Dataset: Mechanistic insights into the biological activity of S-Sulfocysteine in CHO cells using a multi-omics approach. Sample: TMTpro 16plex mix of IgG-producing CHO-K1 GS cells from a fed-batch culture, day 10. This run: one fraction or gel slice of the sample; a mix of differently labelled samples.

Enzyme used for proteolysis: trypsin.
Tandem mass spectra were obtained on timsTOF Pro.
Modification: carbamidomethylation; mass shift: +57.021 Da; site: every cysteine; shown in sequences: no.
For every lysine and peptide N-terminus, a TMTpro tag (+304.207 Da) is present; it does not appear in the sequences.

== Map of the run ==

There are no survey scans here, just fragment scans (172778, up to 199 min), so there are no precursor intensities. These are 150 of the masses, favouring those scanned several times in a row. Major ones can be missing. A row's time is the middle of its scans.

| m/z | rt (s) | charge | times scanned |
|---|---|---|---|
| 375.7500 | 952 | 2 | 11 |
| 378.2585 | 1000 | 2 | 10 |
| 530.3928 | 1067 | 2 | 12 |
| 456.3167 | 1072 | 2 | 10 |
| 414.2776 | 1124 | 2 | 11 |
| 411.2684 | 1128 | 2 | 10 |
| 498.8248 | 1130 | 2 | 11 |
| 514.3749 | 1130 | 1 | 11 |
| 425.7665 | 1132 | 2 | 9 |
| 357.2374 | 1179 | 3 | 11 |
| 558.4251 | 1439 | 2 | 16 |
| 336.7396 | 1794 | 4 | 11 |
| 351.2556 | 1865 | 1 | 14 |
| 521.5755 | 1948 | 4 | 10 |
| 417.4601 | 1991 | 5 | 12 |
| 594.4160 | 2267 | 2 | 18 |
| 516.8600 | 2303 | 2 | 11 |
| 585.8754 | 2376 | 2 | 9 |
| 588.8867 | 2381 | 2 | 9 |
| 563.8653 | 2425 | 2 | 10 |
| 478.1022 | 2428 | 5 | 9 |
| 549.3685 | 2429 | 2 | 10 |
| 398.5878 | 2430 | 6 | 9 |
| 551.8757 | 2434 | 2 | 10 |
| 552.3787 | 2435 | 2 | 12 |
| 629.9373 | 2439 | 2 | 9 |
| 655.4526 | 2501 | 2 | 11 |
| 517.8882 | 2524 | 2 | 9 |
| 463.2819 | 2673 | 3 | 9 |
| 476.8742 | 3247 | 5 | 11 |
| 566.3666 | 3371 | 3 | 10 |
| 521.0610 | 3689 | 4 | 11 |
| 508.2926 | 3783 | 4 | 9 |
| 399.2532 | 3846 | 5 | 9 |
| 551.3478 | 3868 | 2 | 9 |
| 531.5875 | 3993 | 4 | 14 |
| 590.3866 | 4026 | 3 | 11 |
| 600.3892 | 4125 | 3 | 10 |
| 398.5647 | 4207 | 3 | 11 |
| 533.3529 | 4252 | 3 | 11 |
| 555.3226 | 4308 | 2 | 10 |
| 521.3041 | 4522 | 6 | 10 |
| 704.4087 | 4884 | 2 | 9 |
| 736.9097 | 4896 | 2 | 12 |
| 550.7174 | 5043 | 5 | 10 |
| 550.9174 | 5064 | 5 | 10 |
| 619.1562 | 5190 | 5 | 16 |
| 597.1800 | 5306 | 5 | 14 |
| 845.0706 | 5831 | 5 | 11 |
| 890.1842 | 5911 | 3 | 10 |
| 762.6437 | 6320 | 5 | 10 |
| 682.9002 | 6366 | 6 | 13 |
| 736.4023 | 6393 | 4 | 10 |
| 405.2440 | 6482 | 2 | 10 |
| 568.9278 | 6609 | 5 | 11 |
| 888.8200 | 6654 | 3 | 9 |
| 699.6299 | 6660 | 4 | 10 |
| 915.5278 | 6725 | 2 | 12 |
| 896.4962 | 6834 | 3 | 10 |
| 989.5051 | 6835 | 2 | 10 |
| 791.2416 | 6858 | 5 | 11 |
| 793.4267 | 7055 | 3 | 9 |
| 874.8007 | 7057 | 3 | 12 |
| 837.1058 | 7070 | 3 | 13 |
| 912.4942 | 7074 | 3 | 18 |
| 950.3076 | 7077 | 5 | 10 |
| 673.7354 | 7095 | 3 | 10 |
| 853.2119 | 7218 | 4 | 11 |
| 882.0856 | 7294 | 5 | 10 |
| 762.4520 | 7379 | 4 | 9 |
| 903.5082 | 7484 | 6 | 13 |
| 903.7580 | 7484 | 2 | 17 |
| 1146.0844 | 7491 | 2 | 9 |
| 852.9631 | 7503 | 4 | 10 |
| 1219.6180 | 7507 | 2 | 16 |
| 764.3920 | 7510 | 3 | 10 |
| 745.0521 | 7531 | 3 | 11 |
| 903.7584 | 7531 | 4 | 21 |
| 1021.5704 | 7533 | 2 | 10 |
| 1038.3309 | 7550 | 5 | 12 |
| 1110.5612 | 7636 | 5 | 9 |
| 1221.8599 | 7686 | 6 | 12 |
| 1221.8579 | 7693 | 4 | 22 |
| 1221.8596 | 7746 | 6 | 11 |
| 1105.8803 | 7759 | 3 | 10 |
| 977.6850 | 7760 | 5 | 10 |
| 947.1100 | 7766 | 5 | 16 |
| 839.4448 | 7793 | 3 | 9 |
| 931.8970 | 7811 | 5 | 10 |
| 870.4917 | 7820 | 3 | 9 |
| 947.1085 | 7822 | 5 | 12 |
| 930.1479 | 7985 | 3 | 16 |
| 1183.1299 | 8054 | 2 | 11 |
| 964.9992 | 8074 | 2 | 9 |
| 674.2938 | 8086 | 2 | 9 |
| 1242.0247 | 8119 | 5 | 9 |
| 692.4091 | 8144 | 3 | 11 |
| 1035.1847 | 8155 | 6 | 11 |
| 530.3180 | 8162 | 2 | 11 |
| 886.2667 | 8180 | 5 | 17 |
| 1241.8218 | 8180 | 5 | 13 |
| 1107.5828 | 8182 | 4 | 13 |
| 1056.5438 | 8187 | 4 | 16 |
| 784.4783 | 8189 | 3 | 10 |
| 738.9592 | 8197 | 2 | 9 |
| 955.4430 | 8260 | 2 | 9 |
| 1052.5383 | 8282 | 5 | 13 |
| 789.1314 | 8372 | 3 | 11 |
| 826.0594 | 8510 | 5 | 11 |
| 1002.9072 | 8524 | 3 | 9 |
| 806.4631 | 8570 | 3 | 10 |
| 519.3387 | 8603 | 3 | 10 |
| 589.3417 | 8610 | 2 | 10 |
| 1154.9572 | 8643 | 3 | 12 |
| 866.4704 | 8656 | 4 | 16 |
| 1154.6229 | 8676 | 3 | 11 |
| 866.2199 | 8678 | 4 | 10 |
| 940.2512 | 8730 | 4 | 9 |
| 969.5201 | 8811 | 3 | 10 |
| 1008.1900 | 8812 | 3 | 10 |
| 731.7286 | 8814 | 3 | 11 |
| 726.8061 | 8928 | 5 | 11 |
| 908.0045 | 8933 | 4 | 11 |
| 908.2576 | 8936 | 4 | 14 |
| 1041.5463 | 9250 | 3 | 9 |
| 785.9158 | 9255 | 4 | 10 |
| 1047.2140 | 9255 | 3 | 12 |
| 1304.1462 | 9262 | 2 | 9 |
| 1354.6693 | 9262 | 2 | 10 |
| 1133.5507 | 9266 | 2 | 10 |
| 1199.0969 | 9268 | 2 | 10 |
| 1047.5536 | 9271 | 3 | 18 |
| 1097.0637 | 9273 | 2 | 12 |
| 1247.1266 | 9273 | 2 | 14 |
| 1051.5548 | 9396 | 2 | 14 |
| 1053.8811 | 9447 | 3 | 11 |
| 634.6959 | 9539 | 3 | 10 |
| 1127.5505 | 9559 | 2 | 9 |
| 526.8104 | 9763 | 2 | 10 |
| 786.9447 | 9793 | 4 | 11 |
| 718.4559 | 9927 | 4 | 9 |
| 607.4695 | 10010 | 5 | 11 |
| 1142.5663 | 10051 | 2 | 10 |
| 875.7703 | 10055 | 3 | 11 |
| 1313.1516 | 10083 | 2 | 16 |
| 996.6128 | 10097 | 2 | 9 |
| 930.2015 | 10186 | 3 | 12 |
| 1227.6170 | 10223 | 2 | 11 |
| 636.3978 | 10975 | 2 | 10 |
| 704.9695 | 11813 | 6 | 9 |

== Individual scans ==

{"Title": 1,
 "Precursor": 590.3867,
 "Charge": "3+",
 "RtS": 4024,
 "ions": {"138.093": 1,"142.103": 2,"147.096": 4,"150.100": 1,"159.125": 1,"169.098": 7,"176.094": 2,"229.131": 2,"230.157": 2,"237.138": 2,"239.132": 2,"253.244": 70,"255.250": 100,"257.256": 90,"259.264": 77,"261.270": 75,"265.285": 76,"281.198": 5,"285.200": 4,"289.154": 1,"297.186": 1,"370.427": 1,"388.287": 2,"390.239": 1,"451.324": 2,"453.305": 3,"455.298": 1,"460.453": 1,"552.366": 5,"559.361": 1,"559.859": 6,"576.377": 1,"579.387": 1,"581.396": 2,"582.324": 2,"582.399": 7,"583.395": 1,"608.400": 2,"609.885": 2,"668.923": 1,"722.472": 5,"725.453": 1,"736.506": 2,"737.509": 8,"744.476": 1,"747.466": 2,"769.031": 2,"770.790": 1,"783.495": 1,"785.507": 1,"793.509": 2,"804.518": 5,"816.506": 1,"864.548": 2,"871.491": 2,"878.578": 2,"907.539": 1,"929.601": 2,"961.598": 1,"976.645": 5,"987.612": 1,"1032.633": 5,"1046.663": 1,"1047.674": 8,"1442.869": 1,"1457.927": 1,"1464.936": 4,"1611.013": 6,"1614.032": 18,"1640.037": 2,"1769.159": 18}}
Explained peaks:
451.324	y1 +K
552.366	y2 +T
722.472	y4 +AV
793.509	y5 +A
864.548	y6 +A
1032.633	y8 +PA
737.509	b1 +K
453.305	b3 2+ +PA
976.645	b4 +A
1047.674	b5 +A
559.859	b6 2+ +A
Top hit: KPAAAAVTK [highly likely]

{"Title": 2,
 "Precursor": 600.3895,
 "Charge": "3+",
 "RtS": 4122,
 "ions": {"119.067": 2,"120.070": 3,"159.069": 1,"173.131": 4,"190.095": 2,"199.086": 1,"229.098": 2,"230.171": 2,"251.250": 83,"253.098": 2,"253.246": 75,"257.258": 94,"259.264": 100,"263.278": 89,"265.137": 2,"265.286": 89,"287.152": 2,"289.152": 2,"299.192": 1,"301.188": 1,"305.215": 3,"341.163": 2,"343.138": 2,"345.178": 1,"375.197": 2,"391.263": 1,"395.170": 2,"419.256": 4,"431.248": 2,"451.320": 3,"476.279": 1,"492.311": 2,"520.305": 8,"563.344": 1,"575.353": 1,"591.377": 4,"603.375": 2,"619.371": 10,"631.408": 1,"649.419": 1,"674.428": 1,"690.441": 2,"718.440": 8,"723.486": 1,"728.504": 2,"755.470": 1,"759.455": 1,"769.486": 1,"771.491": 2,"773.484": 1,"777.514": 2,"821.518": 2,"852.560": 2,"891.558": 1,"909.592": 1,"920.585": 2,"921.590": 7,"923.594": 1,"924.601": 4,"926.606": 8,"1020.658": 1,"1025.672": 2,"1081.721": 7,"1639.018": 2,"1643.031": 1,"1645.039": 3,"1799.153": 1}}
Explained peaks:
451.320	y1 +K
1081.721	y4 +PTK
419.256	b1 +N
520.305	b2 +T
619.371	b3 +V
718.440	b4 +V
391.263	a1
492.311	a2
591.377	a3
690.441	a4
1799.153	p
305.215	tag ion
Top hit: NTVVPTKK [highly likely]

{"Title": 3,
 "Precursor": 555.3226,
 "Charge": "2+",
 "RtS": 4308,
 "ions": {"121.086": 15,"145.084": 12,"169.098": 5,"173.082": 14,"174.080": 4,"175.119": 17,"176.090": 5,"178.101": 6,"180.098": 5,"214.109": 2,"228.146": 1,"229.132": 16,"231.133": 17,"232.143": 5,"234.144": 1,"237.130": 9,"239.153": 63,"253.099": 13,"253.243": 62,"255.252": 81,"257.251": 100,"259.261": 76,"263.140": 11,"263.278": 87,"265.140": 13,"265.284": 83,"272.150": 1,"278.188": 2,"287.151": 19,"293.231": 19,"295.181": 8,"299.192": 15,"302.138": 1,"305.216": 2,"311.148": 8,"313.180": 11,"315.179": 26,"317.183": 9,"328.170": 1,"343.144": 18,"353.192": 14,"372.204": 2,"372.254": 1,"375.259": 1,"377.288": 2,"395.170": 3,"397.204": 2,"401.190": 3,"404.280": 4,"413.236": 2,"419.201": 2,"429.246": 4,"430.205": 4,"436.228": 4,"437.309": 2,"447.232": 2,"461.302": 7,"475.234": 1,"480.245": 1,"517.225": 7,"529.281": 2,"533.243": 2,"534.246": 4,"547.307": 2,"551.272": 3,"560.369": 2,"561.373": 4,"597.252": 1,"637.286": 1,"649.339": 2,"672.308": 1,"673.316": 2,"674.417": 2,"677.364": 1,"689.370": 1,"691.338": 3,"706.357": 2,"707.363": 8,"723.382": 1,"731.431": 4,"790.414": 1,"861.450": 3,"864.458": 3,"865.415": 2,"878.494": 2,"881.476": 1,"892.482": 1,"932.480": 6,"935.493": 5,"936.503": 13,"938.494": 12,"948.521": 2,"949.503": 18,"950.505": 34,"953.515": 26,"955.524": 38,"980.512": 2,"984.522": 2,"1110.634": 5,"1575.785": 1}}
Explained peaks:
175.119	y1 +R
232.143	y2 +G
436.228	y4 +GF
649.339	y6 +VN
706.357	y7 +G
404.280	b1 +V
461.302	b2 +G
560.369	b3 +V
674.417	b4 +N
731.431	b5 +G
878.494	b6 +F
419.201	y4-NH3
533.243	y5-NH3
Top hit: VGVNGFGR [highly likely]

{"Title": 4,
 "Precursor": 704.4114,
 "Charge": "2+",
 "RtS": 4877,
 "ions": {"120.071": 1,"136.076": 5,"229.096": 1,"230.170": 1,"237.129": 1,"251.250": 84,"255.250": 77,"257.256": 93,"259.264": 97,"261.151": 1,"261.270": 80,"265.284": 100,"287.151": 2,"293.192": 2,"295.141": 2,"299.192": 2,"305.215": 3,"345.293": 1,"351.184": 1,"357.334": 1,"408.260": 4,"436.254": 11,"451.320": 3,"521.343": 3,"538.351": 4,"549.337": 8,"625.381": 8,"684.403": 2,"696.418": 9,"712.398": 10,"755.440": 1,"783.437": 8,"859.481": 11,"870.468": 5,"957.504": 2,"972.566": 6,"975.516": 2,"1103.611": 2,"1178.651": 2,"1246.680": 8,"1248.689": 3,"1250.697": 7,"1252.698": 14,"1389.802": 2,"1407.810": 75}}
Explained peaks:
451.320	y1 +K
538.351	y2 +S
625.381	y3 +S
696.418	y4 +A
859.481	y5 +Y
972.566	y6 +I
436.254	b1 +M
549.337	b2 +I
712.398	b3 +Y
783.437	b4 +A
870.468	b5 +S
957.504	b6 +S
408.260	a1
521.343	a2
684.403	a3
755.440	a4
1407.810	p
136.076	imm. Y
305.215	tag ion
Top hit: MIYASSK [highly likely]

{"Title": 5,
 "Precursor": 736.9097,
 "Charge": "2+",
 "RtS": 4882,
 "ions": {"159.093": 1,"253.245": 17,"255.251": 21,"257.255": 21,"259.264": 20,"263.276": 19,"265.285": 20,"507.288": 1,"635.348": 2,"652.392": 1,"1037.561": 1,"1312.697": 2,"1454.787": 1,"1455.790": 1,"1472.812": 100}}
Explained peaks:
652.392	y3 +SNK
1037.561	y6 +AQW
507.288	b2 +MA
635.348	b3 +Q
1472.812	p
159.093	imm. W
Top hit: MAQWSNK [highly likely]

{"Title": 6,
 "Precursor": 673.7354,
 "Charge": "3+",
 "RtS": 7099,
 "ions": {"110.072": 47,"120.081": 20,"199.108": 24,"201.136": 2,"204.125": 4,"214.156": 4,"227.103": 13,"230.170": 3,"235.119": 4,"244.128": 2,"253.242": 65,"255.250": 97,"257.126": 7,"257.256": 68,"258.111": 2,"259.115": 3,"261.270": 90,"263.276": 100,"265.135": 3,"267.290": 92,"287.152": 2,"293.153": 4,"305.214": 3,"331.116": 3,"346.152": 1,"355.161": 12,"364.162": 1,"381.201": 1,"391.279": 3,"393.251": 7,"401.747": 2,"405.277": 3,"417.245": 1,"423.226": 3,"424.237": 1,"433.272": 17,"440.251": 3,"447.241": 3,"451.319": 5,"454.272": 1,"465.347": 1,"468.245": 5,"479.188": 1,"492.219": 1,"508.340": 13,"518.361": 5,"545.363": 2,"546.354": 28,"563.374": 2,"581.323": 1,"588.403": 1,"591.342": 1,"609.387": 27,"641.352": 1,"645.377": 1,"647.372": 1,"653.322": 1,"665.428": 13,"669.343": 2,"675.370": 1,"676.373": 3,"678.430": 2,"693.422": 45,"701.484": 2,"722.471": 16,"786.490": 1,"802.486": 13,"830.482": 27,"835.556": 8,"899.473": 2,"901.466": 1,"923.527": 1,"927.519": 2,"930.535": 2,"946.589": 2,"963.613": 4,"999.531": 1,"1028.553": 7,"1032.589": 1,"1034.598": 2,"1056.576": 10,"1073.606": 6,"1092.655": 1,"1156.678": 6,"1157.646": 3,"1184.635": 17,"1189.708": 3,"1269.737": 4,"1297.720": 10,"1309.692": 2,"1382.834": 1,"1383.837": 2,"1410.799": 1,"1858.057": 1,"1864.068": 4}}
Explained peaks:
451.319	y1 +K
508.340	y2 +G
609.387	y3 +T
722.471	y4 +I
835.556	y5 +L
963.613	y6 +Q
1092.655	y7 +E
1189.708	y8 +P
433.272	b1 +Q
546.354	b2 +L
693.422	b3 +F
830.482	b4 +H
1056.576	b6 +PE
1184.635	b7 +Q
1297.720	b8 +L
1410.799	b9 +I
946.589	y6-NH3
405.277	a1
518.361	a2
665.428	a3
802.486	a4
346.152	int(HPE-H2O)
355.161	int(PEQ)
364.162	int(HPE)
468.245	int(PEQL)
492.219	int(HPEQ)
110.072	imm. H
120.081	imm. F
305.214	tag ion
Top hit: QLFHPEQLITGK [almost certain]

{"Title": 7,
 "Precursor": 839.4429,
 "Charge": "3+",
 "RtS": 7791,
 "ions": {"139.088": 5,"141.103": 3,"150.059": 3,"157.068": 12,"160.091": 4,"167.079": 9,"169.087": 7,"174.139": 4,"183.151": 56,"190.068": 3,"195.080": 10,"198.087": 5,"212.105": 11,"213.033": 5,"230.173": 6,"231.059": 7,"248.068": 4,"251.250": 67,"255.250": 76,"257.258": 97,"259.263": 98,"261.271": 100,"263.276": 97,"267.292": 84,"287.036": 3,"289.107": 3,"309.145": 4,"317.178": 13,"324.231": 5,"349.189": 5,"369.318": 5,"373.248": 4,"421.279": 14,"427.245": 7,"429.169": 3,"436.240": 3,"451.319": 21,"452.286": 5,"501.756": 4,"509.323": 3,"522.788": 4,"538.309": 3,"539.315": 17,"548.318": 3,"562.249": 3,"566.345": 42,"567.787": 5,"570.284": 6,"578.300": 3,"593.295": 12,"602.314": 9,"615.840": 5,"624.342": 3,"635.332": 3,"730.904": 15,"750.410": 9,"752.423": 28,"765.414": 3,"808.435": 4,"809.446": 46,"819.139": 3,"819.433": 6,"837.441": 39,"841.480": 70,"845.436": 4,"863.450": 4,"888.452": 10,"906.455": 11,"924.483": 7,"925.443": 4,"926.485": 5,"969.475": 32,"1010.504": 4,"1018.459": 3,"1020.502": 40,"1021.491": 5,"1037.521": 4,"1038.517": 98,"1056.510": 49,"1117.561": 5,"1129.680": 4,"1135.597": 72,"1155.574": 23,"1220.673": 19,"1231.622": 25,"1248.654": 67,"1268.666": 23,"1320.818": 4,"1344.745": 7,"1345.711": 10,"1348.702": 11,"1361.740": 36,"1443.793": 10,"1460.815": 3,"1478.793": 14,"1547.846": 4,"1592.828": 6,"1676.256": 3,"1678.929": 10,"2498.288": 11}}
Explained peaks:
451.319	y1 +K
566.345	y2 +D
752.423	y3 +W
809.446	y4 +G
969.475	y5 +C
1056.510	y6 +S
1155.574	y7 +V
578.300	y7 2+
1268.666	y8 +I
1478.793	y10 +PI
1592.828	y11 +N
452.286	b1 +F
539.315	b2 +S
750.410	b4 +PN
837.441	b5 +S
924.483	b6 +S
1038.517	b7 +N
1248.654	b9 +PI
1361.740	b10 +I
1460.815	b11 +V
1547.846	b12 +S
730.904	y10-H2O 2+
819.433	b5-H2O
906.455	b6-H2O
1020.502	b7-H2O
1021.491	b7-NH3
1117.561	b8-H2O
1231.622	b9-NH3
1443.793	b11-NH3
Top hit: FSPNSSNPIIVSCGWDK [almost certain]

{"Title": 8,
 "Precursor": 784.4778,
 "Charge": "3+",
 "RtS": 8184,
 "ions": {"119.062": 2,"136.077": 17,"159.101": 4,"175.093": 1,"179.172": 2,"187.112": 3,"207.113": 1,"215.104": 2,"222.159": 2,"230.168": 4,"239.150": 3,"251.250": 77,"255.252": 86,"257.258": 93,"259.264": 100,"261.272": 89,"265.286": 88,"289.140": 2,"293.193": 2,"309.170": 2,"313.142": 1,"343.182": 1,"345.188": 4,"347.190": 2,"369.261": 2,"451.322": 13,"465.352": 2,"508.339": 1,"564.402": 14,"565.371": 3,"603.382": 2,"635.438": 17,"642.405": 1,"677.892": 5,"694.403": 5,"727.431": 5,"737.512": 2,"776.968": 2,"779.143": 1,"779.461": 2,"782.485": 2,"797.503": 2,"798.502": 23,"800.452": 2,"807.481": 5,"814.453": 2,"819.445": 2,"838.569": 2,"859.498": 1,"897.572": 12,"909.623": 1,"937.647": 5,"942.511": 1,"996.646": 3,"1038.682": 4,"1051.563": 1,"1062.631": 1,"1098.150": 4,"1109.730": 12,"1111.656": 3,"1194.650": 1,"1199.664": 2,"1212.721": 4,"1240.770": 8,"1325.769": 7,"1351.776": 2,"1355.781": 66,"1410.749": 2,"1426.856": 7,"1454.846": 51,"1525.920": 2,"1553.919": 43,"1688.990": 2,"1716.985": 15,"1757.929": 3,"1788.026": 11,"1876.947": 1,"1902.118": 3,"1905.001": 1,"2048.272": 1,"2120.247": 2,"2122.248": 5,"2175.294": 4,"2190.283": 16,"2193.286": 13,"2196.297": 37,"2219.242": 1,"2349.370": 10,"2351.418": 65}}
Explained peaks:
451.322	y1 +K
564.402	y2 +L
635.438	y3 +A
798.502	y4 +Y
897.572	y5 +V
996.646	y6 +V
1111.656	y7 +D
737.512	b1 +K
369.261	b1 2+
838.569	b2 +T
937.647	b3 +V
1038.682	b4 +T
1109.730	b5 +A
1240.770	b6 +M
1355.781	b7 +D
1454.846	b8 +V
1553.919	b9 +V
1716.985	b10 +Y
1788.026	b11 +A
909.623	a3
1426.856	a8
1525.920	a9
1688.990	a10
2351.418	p
136.077	imm. Y
Top hit: KTVTAMDVVYALK [almost certain]

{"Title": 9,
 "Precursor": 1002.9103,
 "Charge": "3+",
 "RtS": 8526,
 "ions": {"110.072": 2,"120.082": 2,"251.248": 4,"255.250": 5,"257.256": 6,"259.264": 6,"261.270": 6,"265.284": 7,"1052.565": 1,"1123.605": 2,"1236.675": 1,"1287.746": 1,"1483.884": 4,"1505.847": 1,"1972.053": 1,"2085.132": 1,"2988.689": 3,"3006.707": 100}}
Explained peaks:
1287.746	y9
1483.884	y11 +PV
1052.565	b8
1123.605	b9 +A
1236.675	b10 +L
1972.053	b17
2085.132	b18 +L
1505.847	b13-H2O
3006.707	p
110.072	imm. H
120.082	imm. F
Top hit: TAIGSFNGALSTVPVHDLGTTVIK [highly likely]

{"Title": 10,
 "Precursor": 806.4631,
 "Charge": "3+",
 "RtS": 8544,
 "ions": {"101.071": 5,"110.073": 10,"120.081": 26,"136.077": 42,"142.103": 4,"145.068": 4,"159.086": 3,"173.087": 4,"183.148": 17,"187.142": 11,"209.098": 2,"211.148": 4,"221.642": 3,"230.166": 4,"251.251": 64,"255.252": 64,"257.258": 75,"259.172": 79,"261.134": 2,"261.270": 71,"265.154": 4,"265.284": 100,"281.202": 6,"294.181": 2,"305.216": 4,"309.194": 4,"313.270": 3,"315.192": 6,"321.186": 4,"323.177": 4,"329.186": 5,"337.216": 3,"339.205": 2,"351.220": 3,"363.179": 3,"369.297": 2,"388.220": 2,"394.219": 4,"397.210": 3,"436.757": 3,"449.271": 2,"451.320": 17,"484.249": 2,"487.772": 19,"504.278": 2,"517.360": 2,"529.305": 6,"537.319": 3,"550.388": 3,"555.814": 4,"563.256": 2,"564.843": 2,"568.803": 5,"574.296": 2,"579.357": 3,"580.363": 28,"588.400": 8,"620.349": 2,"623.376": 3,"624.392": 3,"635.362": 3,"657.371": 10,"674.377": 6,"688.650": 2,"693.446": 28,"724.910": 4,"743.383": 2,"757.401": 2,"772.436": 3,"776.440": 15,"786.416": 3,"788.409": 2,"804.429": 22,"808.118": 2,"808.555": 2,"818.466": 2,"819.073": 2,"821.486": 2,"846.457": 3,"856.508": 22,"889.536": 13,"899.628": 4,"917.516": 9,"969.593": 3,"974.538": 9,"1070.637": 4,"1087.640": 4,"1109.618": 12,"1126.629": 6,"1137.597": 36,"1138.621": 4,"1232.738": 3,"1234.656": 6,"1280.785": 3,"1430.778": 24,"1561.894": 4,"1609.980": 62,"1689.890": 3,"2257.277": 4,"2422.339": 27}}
Explained peaks:
451.320	y1 +K
580.363	y2 +E
693.446	y3 +L
856.508	y4 +Y
969.593	y5 +L
1070.637	y6 +T
1280.785	y8 +PI
221.642	b1 2+ +H
529.305	b2 +S
265.154	b2 2+
657.371	b3 +Q
329.186	b3 2+
804.429	b4 +F
917.516	b5 +I
974.538	b6 +G
487.772	b6 2+
1137.597	b7 +Y
1234.656	b8 +P
674.377	b9 2+ +I
786.416	b4-H2O
1430.778	b10-H2O
772.436	b11-H2O 2+
776.440	a4
101.071	imm. Q
110.073	imm. H
120.081	imm. F
136.077	imm. Y
305.216	tag ion
Top hit: HSQFIGYPITLYLEK [almost certain]

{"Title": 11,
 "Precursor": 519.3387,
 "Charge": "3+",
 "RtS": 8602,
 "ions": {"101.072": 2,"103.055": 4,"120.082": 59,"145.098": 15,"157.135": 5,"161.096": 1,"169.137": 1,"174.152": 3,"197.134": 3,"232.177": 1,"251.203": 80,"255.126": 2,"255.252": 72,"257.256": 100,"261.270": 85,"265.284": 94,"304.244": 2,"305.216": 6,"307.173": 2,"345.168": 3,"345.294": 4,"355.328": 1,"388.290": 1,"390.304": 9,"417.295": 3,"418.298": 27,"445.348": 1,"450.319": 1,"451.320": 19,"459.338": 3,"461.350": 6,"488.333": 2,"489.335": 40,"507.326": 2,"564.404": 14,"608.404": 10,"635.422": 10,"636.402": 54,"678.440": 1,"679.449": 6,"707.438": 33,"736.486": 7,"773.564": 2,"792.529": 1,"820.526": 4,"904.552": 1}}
Explained peaks:
451.320	y1 +K
564.404	y2 +I
736.486	y4 +TA
418.298	b1 +I
489.335	b2 +A
636.402	b3 +F
707.438	b4 +A
820.526	b5 +I
390.304	a1
608.404	a3
679.449	a4
792.529	a5
120.082	imm. F
305.216	tag ion
Top hit: IAFAITAIK [almost certain]

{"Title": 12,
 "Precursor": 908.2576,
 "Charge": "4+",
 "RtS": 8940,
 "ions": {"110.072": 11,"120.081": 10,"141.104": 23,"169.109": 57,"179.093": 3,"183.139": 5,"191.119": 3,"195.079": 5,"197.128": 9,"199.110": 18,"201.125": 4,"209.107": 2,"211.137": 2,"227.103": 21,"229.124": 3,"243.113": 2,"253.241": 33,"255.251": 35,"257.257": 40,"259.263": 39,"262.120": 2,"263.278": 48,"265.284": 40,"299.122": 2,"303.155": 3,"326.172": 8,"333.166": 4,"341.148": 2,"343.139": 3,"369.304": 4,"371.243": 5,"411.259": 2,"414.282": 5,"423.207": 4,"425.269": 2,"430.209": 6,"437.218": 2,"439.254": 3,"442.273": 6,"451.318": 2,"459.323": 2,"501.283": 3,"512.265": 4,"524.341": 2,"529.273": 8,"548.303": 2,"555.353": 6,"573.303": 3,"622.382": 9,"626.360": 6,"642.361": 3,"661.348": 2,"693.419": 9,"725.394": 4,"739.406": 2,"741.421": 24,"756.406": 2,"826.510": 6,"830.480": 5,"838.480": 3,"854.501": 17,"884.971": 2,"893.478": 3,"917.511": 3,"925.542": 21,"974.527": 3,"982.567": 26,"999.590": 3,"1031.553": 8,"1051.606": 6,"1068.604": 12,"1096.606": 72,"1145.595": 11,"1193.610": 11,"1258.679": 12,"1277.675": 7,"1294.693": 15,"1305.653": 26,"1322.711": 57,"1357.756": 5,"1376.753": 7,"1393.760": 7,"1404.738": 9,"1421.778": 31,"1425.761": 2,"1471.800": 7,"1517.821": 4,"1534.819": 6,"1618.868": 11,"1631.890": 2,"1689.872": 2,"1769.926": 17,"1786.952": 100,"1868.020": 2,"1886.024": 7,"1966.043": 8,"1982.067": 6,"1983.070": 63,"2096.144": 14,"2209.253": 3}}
Explained peaks:
451.318	y1 +K
622.382	y3 +GN
693.419	y4 +A
830.480	y5 +H
917.511	y6 +S
974.527	y7 +G
1031.553	y8 +G
1145.595	y9 +N
573.303	y9 2+
1258.679	y10 +I
1357.756	y11 +V
1471.800	y12 +N
1618.868	y13 +F
1689.872	y14 +A
1786.952	y15 +P
1886.024	y16 +V
1983.070	y17 +P
2096.144	y18 +L
2209.253	y19 +I
442.273	b1 +H
555.353	b2 +I
741.421	b4 +AD
854.501	b5 +L
925.542	b6 +A
982.567	b7 +G
1096.606	b8 +N
1322.711	b10 +PE
1421.778	b11 +V
1769.926	y15-NH3
884.971	y15-H2O 2+
1868.020	y16-H2O
1966.043	y17-NH3
1305.653	b10-NH3
1404.738	b11-NH3
1517.821	b12-NH3
414.282	a1
826.510	a5
1068.604	a8
197.128	int(PV)
227.103	int(PE)
262.120	int(FN)
326.172	int(PEV)
341.148	int(NPE)
430.209	int(PAFN)
439.254	int(PEVI)
529.273	int(PAFNV)
642.361	int(PAFNVI)
110.072	imm. H
120.081	imm. F
Top hit: HIADLAGNPEVILPVPAFNVINGGSHAGNK [almost certain]

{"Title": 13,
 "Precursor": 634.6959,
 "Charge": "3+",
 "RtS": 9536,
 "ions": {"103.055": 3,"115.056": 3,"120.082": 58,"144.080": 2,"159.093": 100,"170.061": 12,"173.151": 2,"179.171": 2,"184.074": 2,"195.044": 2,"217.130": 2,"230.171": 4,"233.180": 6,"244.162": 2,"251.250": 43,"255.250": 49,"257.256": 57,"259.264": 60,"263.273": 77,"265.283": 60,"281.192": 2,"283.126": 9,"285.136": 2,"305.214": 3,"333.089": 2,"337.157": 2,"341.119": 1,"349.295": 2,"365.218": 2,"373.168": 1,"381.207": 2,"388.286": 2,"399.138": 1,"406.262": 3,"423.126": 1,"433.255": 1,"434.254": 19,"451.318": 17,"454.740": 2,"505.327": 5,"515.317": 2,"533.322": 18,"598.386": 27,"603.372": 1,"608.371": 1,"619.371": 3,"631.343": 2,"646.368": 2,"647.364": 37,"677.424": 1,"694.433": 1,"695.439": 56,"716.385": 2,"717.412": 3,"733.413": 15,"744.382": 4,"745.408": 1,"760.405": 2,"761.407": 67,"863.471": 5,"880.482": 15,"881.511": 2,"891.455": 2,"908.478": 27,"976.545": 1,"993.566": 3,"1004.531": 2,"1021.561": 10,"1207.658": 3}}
Explained peaks:
451.318	y1 +K
598.386	y2 +F
695.439	y3 +P
881.511	y4 +W
434.254	b1 +E
533.322	b2 +V
647.364	b3 +N
761.407	b4 +N
908.478	b5 +F
1021.561	b6 +L
677.424	y3-H2O
515.317	b2-H2O
744.382	b4-NH3
891.455	b5-NH3
1004.531	b6-NH3
406.262	a1
505.327	a2
619.371	a3
733.413	a4
880.482	a5
993.566	a6
120.082	imm. F
159.093	imm. W
305.214	tag ion
Top hit: EVNNFLWPFK [almost certain]

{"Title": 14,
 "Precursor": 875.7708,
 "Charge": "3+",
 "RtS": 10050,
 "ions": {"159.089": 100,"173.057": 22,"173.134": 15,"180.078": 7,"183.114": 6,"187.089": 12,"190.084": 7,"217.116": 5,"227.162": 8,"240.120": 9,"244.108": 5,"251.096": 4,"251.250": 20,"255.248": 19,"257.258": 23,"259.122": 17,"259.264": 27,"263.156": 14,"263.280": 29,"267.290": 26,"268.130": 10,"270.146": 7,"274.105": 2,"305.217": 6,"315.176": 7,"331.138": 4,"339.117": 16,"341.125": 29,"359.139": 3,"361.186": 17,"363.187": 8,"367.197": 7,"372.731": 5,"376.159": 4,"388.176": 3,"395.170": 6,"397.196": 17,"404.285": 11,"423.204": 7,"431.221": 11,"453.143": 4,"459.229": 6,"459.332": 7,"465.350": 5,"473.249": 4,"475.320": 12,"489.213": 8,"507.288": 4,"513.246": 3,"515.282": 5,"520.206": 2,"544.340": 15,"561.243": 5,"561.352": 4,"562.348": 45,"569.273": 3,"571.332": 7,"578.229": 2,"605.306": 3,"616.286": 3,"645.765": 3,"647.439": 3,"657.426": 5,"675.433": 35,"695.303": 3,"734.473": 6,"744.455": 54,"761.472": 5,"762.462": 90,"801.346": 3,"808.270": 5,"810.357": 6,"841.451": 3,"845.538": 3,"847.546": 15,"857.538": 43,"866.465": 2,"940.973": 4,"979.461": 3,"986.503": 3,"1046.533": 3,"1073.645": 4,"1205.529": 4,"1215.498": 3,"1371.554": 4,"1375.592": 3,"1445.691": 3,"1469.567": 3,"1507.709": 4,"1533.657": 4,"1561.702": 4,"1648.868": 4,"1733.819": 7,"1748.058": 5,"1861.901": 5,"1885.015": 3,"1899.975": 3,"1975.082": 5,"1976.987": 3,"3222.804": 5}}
Explained peaks:
475.320	b2 +GL
562.348	b3 +S
675.433	b4 +L
616.286	y10-NH3 2+
544.340	b3-H2O
657.426	b4-H2O
647.439	a4
305.217	tag ion
Top hit: GLSLMEDTPENDNTLCSRLR [about even]

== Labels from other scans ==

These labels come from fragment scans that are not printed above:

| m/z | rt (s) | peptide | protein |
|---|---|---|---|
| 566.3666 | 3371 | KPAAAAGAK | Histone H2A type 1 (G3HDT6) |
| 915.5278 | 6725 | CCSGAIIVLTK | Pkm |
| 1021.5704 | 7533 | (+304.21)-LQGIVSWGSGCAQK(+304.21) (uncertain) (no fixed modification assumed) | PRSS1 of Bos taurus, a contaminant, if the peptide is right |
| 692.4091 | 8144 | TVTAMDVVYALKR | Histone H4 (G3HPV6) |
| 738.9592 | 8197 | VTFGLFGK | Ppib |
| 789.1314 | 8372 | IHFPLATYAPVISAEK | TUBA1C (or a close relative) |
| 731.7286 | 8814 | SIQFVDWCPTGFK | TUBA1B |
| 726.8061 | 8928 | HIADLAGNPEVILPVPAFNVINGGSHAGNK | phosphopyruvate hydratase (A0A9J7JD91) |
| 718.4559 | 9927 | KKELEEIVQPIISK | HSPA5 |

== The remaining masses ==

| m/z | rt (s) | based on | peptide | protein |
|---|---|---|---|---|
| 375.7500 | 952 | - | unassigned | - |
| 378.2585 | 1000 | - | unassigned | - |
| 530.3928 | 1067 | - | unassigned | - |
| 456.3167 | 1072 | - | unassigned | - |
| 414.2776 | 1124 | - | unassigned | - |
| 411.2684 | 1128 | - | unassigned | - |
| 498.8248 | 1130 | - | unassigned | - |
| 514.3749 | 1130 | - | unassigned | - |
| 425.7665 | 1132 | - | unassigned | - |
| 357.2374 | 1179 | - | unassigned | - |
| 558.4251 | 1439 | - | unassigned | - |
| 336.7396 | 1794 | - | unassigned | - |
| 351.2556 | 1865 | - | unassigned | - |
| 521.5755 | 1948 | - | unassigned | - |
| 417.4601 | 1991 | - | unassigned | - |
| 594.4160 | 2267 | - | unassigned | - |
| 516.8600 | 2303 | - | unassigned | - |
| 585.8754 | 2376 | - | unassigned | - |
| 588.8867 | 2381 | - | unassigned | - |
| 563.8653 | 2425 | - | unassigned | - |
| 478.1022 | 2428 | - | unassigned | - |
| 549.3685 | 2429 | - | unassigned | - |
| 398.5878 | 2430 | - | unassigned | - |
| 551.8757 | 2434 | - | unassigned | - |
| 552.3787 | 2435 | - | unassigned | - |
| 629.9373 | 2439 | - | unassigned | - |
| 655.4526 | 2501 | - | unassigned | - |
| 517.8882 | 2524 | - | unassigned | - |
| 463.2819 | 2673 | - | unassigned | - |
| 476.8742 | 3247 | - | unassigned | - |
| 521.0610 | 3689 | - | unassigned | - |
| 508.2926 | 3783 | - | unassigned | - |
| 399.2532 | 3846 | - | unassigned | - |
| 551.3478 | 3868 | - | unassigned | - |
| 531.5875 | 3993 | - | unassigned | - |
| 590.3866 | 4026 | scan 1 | KPAAAAVTK | a variant or close relative of Histone H2A type 1 (G3HDT6) |
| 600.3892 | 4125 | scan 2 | NTVVPTKK | HSPA5 |
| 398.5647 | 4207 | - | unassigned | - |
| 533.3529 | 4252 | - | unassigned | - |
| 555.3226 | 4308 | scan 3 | VGVNGFGR | GAPDH |
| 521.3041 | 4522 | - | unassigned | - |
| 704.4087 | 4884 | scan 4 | MIYASSK | Cfl1 |
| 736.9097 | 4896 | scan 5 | MAQWSNK | a variant or close relative of Glutathione S-transferase Mu 4 (A0A061IJC4) |
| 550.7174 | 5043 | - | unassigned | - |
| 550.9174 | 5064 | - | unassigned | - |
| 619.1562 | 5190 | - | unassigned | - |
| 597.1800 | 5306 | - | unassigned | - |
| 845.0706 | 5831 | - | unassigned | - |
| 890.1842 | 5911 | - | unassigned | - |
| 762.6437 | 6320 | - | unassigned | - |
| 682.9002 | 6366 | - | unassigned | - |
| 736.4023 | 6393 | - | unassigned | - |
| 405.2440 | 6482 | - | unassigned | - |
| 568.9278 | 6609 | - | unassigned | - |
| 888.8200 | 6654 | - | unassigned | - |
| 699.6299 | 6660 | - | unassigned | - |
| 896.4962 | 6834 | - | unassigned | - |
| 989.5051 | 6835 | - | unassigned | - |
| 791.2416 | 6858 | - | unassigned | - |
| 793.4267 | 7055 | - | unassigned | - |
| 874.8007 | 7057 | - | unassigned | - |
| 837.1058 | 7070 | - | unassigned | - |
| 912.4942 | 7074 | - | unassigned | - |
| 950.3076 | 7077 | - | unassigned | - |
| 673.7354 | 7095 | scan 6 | QLFHPEQLITGK | TUBA1C (or a close relative) |
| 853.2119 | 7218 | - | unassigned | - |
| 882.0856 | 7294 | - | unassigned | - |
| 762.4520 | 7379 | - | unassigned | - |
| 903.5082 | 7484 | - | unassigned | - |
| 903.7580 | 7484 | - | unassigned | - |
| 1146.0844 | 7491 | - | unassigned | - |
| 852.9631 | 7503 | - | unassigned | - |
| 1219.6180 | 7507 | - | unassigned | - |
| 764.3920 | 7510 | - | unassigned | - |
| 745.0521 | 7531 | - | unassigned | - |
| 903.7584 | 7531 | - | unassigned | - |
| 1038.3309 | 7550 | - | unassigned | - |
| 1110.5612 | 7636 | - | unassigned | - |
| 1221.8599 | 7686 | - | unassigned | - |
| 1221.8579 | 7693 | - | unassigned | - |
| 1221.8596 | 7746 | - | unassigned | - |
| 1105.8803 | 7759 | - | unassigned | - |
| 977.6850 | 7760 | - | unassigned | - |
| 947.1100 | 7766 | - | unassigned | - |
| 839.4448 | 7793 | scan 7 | FSPNSSNPIIVSCGWDK | Rack1 |
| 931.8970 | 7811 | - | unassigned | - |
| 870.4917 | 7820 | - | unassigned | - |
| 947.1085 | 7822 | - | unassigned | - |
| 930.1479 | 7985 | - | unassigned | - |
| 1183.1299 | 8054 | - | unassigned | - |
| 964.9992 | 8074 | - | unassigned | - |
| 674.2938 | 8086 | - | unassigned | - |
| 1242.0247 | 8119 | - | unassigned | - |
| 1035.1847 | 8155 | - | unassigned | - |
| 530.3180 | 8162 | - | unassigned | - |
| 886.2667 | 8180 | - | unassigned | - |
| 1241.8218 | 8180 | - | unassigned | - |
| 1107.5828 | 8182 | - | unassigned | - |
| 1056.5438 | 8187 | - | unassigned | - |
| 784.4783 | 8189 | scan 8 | KTVTAMDVVYALK | Histone H4 (G3HPV6) |
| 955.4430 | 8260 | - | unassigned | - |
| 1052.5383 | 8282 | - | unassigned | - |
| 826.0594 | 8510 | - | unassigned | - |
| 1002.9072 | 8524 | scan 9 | TAIGSFNGALSTVPVHDLGTTVIK | Acetyl-CoA acetyltransferase, cytosolic (G3HGP4) |
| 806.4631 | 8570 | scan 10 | HSQFIGYPITLYLEK | Heat shock protein 90 alpha (cytosolic), class B member 1 (A0A8C2MUK8) |
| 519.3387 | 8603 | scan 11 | IAFAITAIK | Rps18 |
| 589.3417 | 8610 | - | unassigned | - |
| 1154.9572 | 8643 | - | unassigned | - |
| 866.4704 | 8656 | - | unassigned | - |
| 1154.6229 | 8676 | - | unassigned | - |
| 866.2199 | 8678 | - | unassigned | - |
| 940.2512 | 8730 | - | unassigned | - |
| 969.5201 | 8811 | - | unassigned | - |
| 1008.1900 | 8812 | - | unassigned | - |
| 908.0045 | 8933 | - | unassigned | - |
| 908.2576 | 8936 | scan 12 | HIADLAGNPEVILPVPAFNVINGGSHAGNK | phosphopyruvate hydratase (A0A9J7JD91) |
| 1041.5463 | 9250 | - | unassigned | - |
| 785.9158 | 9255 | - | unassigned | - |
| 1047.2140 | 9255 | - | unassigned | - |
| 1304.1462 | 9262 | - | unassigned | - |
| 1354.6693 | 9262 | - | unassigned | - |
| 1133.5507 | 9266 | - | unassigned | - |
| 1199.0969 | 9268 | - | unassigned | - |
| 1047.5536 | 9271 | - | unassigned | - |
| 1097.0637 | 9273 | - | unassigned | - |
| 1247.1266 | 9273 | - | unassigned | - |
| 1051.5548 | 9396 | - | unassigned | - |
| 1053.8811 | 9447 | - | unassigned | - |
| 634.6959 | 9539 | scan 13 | EVNNFLWPFK | Rpl7 |
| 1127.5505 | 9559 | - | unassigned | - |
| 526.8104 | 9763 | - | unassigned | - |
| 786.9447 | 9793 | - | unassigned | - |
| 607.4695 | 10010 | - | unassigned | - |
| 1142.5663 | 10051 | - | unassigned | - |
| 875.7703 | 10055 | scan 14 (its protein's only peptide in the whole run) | GLSLMEDTPENDNTLCSRLR (uncertain) | Ccng2, if the peptide is right (rests on one peptide) |
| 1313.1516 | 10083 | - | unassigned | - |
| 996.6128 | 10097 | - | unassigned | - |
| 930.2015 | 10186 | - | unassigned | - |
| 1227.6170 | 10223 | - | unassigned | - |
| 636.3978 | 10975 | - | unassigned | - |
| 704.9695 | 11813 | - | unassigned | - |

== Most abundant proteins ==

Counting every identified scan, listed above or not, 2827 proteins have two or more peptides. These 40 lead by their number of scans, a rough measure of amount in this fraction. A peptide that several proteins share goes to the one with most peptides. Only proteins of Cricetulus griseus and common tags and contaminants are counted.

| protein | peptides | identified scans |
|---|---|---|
| Elongation factor 1-alpha 1 (EEF1A1, P62629) | 74 | 552 |
| Glyceraldehyde-3-phosphate dehydrogenase (GAPDH, P17244) | 65 | 458 |
| Tubulin beta-5 chain (TUBB5, P69893) | 100 | 356 |
| Histone H4 (I79_012827, G3HPV6) | 50 | 260 |
| Pyruvate kinase (Pkm, A0A9J7K853) | 49 | 228 |
| Tubulin alpha-1C chain (TUBA1C, P68365) | 52 | 215 |
| Elongation factor 2 (EEF2, P09445) | 68 | 183 |
| Serine protease 1 (PRSS1, P00760, Bos taurus), a common contaminant | 31 | 174 |
| Actin, cytoplasmic 1 (ACTB, P48975) | 53 | 171 |
| Cytoplasmic dynein 1 heavy chain 1 (Dync1h1, A0A8C2QIZ6) | 85 | 164 |
| Heat shock cognate 71 kDa protein (HSPA8, P19378) | 51 | 161 |
| Multifunctional protein CAD (Cad, A0A9J7GDP4) | 60 | 153 |
| Plectin (LOC113834516, A0A8C2MMF7) | 74 | 148 |
| phosphopyruvate hydratase (LOC113830659, A0A9J7JD91) | 29 | 145 |
| Serpin H1 (I79_021710, G3IDD4) | 57 | 144 |
| Prostaglandin reductase 1 (Ptgr1, A0A8C2LI73) | 21 | 139 |
| Glutathione S-transferase Mu 4 (H671_1g2857, A0A061IJC4) | 48 | 131 |
| Endoplasmic reticulum chaperone BiP (HSPA5, G3I8R9) | 31 | 129 |
| Cofilin 1, non-muscle (Cfl1, G3IDM2) | 16 | 123 |
| Neuroblast differentiation-associated protein AHNAK isoform X20 (Ahnak, A0A9J7GVT0) | 64 | 122 |
| Peptidyl-prolyl cis-trans isomerase A (PPIA, P14851) | 27 | 122 |
| Ubiquitin-like modifier-activating enzyme 1 (Uba1, G3IBG3) | 49 | 120 |
| Heat shock protein HSP 90-alpha (HSP90AA1, P46633) | 30 | 107 |
| Hypoxia up-regulated protein 1 (HYOU1, Q60432) | 32 | 106 |
| Translational activator GCN1-like protein (H671_4g13390, A0A061I4X0) | 54 | 104 |
| Transketolase (Tkt, G3GUU5) | 31 | 101 |
| Endoplasmin (Hsp90b1, G3HQM6) | 44 | 100 |
| L-lactate dehydrogenase (I79_017480, G3I255) | 40 | 95 |
| Fatty acid synthase (Fasn, G3GXD7) | 55 | 93 |
| Phosphoglycerate kinase 1 (PGK1, P50310) | 33 | 93 |
| Vimentin (Vim, G3HHR3) | 24 | 93 |
| Triosephosphate isomerase (A0A8C2N272) | 26 | 91 |
| Annexin (Anxa1, G3I5L3) | 33 | 88 |
| Large ribosomal subunit protein uL4 (Rpl4, A0A9J7FZF7) | 30 | 88 |
| Protein disulfide-isomerase (A0A8C2LPG3) | 31 | 87 |
| ADP/ATP translocase (Slc25a5, A0A8C2LJ81) | 32 | 86 |
| Talin 1 (Tln1, A0A8C2MVT2) | 47 | 85 |
| Elongation factor 1-gamma (H671_3g9663, A0A061IC58) | 34 | 85 |
| Histone H3.1t (I79_010126, G3HHM2) | 6 | 85 |
| Importin subunit beta-1 (H671_7g18578, A0A061HXH9) | 35 | 84 |